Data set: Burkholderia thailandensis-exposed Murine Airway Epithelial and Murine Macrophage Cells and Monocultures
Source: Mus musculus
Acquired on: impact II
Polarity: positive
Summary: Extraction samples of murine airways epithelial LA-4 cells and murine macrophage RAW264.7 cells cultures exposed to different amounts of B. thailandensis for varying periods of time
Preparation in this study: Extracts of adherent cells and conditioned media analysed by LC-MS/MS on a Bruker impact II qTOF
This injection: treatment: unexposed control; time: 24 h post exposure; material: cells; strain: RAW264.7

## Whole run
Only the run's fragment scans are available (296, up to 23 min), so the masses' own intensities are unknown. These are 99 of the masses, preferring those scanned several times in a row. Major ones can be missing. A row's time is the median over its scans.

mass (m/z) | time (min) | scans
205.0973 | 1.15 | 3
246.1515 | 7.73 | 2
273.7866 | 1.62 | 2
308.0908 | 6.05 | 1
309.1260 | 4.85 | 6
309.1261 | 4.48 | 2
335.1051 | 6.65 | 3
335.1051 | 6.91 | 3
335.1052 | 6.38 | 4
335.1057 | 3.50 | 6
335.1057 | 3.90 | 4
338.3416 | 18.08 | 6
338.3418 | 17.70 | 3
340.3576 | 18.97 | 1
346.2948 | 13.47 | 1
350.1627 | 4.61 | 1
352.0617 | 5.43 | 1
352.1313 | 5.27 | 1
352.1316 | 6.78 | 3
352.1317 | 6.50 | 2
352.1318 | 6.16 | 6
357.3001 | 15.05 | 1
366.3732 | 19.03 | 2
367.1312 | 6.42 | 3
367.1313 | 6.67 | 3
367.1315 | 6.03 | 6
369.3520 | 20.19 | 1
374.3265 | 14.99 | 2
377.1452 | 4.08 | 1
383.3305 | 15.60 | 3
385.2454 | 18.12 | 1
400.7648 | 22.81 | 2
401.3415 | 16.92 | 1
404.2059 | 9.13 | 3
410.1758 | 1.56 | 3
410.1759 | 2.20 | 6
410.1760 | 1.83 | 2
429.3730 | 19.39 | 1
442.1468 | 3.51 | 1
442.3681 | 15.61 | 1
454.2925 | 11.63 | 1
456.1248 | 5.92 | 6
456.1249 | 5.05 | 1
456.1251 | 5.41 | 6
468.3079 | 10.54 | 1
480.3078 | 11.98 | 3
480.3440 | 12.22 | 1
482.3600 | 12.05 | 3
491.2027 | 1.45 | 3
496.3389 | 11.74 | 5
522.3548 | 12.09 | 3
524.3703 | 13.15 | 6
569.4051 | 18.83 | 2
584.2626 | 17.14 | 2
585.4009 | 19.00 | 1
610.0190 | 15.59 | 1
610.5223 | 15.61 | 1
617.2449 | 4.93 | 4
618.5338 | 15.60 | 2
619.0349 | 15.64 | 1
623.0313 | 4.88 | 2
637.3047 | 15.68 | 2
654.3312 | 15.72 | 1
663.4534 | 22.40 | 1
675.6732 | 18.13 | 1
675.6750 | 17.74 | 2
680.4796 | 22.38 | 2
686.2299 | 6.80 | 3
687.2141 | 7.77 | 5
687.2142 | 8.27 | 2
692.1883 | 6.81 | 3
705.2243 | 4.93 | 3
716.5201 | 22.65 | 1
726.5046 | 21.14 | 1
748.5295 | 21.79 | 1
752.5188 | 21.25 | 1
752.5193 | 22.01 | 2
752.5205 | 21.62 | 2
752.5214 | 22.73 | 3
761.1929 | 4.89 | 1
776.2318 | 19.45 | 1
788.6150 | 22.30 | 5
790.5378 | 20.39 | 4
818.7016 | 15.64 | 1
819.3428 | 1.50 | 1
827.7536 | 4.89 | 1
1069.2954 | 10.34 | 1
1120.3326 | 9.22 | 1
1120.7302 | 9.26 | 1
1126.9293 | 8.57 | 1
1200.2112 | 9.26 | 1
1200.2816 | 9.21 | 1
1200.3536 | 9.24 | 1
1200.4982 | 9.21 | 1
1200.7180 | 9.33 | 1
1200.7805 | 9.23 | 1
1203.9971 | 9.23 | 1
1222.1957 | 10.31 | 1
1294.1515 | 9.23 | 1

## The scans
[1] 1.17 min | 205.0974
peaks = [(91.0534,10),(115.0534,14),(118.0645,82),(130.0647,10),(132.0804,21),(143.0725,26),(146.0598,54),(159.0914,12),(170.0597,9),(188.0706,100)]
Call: Assigned ions: 146.0598 C9H8NO+, 132.0804 C9H10N+, 118.0645 C8H8N+. Tryptophan, C11H12N2O2, [M+H]+, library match (level 2). SMILES c1[nH]c2ccccc2c1CC(N)C(=O)O

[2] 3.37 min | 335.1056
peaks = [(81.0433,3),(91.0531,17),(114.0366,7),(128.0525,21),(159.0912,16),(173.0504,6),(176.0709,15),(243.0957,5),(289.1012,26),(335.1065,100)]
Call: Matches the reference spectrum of Penicillin G. Formula C16H18N2O4S, ion [M+H]+, structure CC1(C)SC2C(NC(=O)Cc3ccccc3)C(=O)N2C1C(=O)O. A positional isomer or stereoisomer could give the same spectrum.

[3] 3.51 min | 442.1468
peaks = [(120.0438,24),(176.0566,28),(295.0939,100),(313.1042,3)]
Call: folic acid, Nc1nc(=O)c2nc(CNc3ccc(C(=O)NC(CCC(=O)O)C(=O)O)cc3)cnc2[nH]1; C19H19N7O6, [M+H]+. No standard was run. Confidence 0.98.
Chance of each structure for C19H19N7O6 [M+H]+:
  folic acid, Nc1nc(=O)c2nc(CNc3ccc(C(=O)NC(CCC(=O)O)C(=O)O)cc3)cnc2[nH]1 98%
  other 2%

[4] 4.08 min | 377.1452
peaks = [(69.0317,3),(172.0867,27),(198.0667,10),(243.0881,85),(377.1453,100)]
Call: [M+H]+ of C17H20N4O6; best candidate, uncertain: Riboflavin, Cc1cc2nc3c(=O)[nH]c(=O)nc-3n(CC(O)C(O)C(O)CO)c2cc1C. Confidence 0.70.
Chance of each structure for C17H20N4O6 [M+H]+:
  Riboflavin, Cc1cc2nc3c(=O)[nH]c(=O)nc-3n(CC(O)C(O)C(O)CO)c2cc1C 70%
  Cc1cc2nc3[nH]c(=O)n(CC(O)C(O)C(O)CO)c(=O)c3nc2cc1C 10%
  Cc1cccc2c1nc1c(=O)n(C)c(=O)nc-1n2CC(O)C(O)C(O)CO 7%
  Cc1cc2nc(-c3nnco3)c(=O)n(CC(O)C(O)C(O)CO)c2cc1C 4%
  other 9%

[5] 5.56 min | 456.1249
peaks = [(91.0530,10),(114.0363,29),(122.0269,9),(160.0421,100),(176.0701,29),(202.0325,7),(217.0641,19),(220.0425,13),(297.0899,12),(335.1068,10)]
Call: [M+H]+ of C19H25N3O6S2; a weak lead is benzylpenicilloyl-cysteine, CC1(C)SC(C(NC(=O)Cc2ccccc2)C(=O)NC(CS)C(=O)O)NC1C(=O)O or something close to it. Confidence 0.59.

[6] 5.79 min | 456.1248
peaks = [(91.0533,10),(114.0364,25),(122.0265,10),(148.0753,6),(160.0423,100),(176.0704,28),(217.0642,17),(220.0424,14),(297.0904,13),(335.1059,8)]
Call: [M+H]+ of C19H25N3O6S2; a weak lead is benzylpenicilloyl-cysteine, CC1(C)SC(C(NC(=O)Cc2ccccc2)C(=O)NC(CS)C(=O)O)NC1C(=O)O or something close to it. Confidence 0.60. Class: Carboxylic acids and derivatives.

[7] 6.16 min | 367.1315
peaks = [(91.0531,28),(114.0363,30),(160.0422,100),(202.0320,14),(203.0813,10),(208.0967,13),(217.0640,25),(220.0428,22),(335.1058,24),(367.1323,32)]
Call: [M+H]+ of C17H22N2O5S, probably COC(=O)C(NC(=O)Cc1ccccc1)C1NC(C(=O)O)C(C)(C)S1. Confidence 0.70.
Chance of each structure for C17H22N2O5S [M+H]+:
  COC(=O)C(NC(=O)Cc1ccccc1)C1NC(C(=O)O)C(C)(C)S1 70%
  other 30%

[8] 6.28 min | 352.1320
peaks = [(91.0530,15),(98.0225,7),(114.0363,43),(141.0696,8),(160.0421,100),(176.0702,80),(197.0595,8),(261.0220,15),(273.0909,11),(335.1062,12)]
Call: Characteristic ions: 91.0530 benzyl/tropylium. Level 2: Penicillin G | C16H18N2O4S | [M+NH4]+ | CC1(C)SC2C(NC(=O)Cc3ccccc3)C(=O)N2C1C(=O)O Isomers are not excluded.

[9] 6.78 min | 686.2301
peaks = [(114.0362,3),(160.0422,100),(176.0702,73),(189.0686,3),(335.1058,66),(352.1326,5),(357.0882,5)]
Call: [2M+NH4]+ of C16H18N2O4S; a weak lead is Penicillin G, CC1(C)SC2C(NC(=O)Cc3ccccc3)C(=O)N2C1C(=O)O or something close to it. This ion alone may not settle the call. Confidence 0.61.

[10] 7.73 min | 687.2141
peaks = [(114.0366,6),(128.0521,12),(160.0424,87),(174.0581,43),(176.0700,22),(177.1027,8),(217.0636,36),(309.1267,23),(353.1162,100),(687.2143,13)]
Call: Assigned product ions: 176.0700 C10H10NO2+, 174.0581 C7H12NO2S+, 160.0424 C6H10NO2S+, 128.0521 C6H10NS+. [M+H]+ of C32H38N4O9S2; a weak lead is CC1(C)SC(C(NC(=O)Cc2ccccc2)C(=O)N2C(C(NC(=O)Cc3ccccc3)C(=O)O)SC(C)(C)C2C(=O)O)NC1C(=O)O or something close to it. Confidence 0.52.

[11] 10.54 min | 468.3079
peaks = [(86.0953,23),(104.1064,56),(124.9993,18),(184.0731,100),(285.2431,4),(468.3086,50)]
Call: Peaks explained: 184.0731 C5H15NO4P+, 104.1064 C5H14NO+. Level 3: LPC 14:0 | C22H46NO7P | [M+H]+. Branching and the place of the chain on the backbone are not determined.

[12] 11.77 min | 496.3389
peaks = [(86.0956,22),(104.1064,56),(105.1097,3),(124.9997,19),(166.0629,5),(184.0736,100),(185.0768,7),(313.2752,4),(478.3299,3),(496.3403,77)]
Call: Assigned ions: 104.1064 C5H14NO+, 86.0956 C5H12N+. Level 3: LPC 16:0 | C24H50NO7P | [M+H]+.

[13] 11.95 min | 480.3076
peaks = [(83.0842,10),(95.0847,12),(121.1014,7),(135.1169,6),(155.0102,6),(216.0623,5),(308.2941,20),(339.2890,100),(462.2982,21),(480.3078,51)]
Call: Assigned ions: 308.2941 C20H38NO+, 121.1014 C9H13+, 95.0847 C7H11+, 83.0842 C6H11+. [M+H]+ of LPE 18:1, C23H46NO7P (rule-based lipid annotation). Double-bond position and branching are not determined.

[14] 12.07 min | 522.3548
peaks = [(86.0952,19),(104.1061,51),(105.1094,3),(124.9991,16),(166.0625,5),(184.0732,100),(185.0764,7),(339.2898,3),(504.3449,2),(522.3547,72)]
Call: Level 3: LPC 18:1 | C26H52NO7P | [M+H]+.

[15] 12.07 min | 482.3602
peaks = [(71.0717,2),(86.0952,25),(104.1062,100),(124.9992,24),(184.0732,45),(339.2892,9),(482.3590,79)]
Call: Probably LPC O-16:0, C24H52NO6P, as [M+H]+. Confidence 0.73.

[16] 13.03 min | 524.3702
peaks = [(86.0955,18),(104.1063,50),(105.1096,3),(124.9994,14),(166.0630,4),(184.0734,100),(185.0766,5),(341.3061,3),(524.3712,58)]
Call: Fragments: 124.9994 C2H6O4P+, 104.1063 C5H14NO+, 86.0955 C5H12N+. Lipid: LPC 18:0 (C26H54NO7P, [M+H]+).

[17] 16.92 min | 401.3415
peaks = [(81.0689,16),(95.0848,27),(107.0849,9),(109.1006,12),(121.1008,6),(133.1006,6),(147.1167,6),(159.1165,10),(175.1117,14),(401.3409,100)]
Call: [M+H]+ of C27H44O2; best candidate, uncertain: 7-Oxocholesterol, CC(C)CCCC(C)C1CCC2C3C(=O)C=C4CC(O)CCC4(C)C3CCC12C. Confidence 0.62.
Chance of each structure for C27H44O2 [M+H]+:
  7-Oxocholesterol, CC(C)CCCC(C)C1CCC2C3C(=O)C=C4CC(O)CCC4(C)C3CCC12C 62%
  other 38%

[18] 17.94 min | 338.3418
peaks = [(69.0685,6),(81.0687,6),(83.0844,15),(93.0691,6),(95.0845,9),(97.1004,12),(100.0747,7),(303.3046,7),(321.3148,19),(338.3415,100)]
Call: Precursor loses NH3 to 321.3148. Assigned ions: 321.3148 C22H41O+, 100.0747 C5H10NO+, 97.1004 C7H13+, 95.0845 C7H11+, 83.0844 C6H11+, 81.0687 C6H9+. Ion C22H44NO+, likely [M+H]+ of C22H43NO; structure open. Confidence 0.95.

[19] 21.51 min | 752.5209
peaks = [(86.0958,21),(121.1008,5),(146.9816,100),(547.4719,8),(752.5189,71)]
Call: Probably PC 32:2, C40H76NO8P, as [M+Na]+. Confidence 0.82.

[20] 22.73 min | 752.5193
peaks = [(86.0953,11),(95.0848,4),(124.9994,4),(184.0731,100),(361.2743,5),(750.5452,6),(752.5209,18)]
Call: Fragments: 184.0731 C5H15NO4P+, 86.0953 C5H12N+. Level 3: PC 34:5 | C42H74NO8P | [M+H]+. Only the total of carbons and double bonds is known.

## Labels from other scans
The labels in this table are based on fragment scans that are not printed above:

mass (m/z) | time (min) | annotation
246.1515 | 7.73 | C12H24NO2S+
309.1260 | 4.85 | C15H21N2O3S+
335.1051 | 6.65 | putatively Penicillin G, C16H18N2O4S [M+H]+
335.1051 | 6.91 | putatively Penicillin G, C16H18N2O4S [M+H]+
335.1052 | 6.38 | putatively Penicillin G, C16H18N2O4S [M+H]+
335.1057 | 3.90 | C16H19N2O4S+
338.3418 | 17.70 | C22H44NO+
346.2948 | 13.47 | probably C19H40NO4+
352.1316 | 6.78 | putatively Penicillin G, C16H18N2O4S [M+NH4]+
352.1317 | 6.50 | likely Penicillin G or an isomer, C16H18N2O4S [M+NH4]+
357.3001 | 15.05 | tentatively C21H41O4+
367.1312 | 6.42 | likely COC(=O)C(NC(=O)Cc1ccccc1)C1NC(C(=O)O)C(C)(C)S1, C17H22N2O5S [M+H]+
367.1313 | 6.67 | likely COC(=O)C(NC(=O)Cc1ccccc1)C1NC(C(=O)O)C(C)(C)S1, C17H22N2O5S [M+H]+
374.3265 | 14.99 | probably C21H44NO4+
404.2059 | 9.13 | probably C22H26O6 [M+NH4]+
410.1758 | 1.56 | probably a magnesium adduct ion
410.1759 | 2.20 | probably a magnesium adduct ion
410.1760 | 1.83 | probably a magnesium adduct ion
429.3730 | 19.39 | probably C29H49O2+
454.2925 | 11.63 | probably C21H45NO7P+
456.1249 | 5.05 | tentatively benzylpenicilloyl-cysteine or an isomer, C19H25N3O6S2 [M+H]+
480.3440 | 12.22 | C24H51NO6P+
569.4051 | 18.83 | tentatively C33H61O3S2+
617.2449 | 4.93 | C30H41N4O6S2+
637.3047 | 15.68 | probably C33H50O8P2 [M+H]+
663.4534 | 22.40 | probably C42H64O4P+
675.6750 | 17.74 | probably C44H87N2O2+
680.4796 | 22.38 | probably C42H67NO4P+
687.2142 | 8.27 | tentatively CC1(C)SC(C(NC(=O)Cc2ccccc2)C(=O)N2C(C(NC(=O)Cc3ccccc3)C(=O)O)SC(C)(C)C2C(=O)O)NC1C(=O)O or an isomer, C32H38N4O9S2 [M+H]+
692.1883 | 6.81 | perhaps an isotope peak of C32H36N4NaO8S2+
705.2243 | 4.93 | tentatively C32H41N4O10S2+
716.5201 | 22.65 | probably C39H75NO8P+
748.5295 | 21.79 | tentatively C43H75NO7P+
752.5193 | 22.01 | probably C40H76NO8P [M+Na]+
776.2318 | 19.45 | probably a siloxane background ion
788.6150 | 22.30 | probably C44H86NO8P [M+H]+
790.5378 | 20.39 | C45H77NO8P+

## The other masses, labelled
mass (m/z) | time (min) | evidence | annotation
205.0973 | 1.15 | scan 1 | putatively Tryptophan, C11H12N2O2 [M+H]+
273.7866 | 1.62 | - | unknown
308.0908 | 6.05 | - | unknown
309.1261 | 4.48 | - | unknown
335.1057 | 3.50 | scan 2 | putatively Penicillin G, C16H18N2O4S [M+H]+
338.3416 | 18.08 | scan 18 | probably C22H43NO [M+H]+
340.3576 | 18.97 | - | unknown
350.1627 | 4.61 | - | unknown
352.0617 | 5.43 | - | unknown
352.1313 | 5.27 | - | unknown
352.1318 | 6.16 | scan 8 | putatively Penicillin G, C16H18N2O4S [M+NH4]+
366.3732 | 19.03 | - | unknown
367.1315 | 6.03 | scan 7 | likely COC(=O)C(NC(=O)Cc1ccccc1)C1NC(C(=O)O)C(C)(C)S1, C17H22N2O5S [M+H]+
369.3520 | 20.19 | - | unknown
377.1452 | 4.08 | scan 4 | tentatively Riboflavin, C17H20N4O6 [M+H]+
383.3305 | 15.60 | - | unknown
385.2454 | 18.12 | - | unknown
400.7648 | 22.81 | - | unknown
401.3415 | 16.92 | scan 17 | tentatively 7-Oxocholesterol, C27H44O2 [M+H]+
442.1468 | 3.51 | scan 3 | folic acid, C19H19N7O6 [M+H]+
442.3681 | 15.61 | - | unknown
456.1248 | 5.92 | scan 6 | tentatively benzylpenicilloyl-cysteine or an isomer, C19H25N3O6S2 [M+H]+
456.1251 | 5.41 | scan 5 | tentatively benzylpenicilloyl-cysteine or an isomer, C19H25N3O6S2 [M+H]+
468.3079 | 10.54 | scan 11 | LPC 14:0, C22H46NO7P [M+H]+
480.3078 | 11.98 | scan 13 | LPE 18:1, C23H46NO7P [M+H]+
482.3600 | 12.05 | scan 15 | likely LPC O-16:0, C24H52NO6P [M+H]+
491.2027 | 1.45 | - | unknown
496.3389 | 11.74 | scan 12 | LPC 16:0, C24H50NO7P [M+H]+
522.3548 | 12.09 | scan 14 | LPC 18:1, C26H52NO7P [M+H]+
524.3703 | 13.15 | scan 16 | LPC 18:0, C26H54NO7P [M+H]+
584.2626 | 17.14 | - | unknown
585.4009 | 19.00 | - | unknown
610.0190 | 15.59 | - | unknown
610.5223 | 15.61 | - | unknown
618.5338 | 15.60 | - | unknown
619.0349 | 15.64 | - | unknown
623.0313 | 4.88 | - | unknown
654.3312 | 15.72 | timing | probably [M+NH4]+ of the molecule that gives 637.3047 (C33H50O8P2)
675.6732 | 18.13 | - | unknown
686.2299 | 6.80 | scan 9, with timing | probably [2M+NH4]+ of the molecule that gives 352.1316 (putatively Penicillin G)
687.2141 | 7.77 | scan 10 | tentatively CC1(C)SC(C(NC(=O)Cc2ccccc2)C(=O)N2C(C(NC(=O)Cc3ccccc3)C(=O)O)SC(C)(C)C2C(=O)O)NC1C(=O)O or an isomer, C32H38N4O9S2 [M+H]+
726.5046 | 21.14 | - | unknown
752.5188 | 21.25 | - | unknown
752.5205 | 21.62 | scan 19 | likely PC 32:2, C40H76NO8P [M+Na]+
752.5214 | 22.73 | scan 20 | PC 34:5, C42H74NO8P [M+H]+
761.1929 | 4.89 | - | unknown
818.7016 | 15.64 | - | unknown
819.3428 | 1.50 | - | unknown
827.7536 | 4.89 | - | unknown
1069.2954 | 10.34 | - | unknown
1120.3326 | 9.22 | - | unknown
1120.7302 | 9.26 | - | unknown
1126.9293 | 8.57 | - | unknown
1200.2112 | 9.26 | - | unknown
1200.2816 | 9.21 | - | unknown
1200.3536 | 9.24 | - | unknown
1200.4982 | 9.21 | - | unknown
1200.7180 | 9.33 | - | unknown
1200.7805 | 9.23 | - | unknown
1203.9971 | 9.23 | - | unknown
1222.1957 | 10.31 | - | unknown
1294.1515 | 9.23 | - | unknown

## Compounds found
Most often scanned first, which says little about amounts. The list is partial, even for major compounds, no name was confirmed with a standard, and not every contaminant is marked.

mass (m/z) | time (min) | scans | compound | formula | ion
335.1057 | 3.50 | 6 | putatively Penicillin G | C16H18N2O4S | [M+H]+
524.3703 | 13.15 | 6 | LPC 18:0 | C26H54NO7P | [M+H]+
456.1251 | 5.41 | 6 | tentatively benzylpenicilloyl-cysteine or an isomer | C19H25N3O6S2 | [M+H]+
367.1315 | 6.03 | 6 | likely COC(=O)C(NC(=O)Cc1ccccc1)C1NC(C(=O)O)C(C)(C)S1 | C17H22N2O5S | [M+H]+
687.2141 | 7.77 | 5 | tentatively CC1(C)SC(C(NC(=O)Cc2ccccc2)C(=O)N2C(C(NC(=O)Cc3ccccc3)C(=O)O)SC(C)(C)C2C(=O)O)NC1C(=O)O or an isomer | C32H38N4O9S2 | [M+H]+
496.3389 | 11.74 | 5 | LPC 16:0 | C24H50NO7P | [M+H]+
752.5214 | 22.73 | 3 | PC 34:5 | C42H74NO8P | [M+H]+
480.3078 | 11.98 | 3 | LPE 18:1 | C23H46NO7P | [M+H]+
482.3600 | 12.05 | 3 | likely LPC O-16:0 | C24H52NO6P | [M+H]+
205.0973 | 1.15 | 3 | putatively Tryptophan | C11H12N2O2 | [M+H]+
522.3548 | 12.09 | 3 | LPC 18:1 | C26H52NO7P | [M+H]+
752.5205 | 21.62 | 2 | likely PC 32:2 | C40H76NO8P | [M+Na]+
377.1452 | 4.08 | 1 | tentatively Riboflavin | C17H20N4O6 | [M+H]+
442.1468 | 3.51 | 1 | folic acid | C19H19N7O6 | [M+H]+
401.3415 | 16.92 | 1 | tentatively 7-Oxocholesterol | C27H44O2 | [M+H]+
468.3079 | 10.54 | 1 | LPC 14:0 | C22H46NO7P | [M+H]+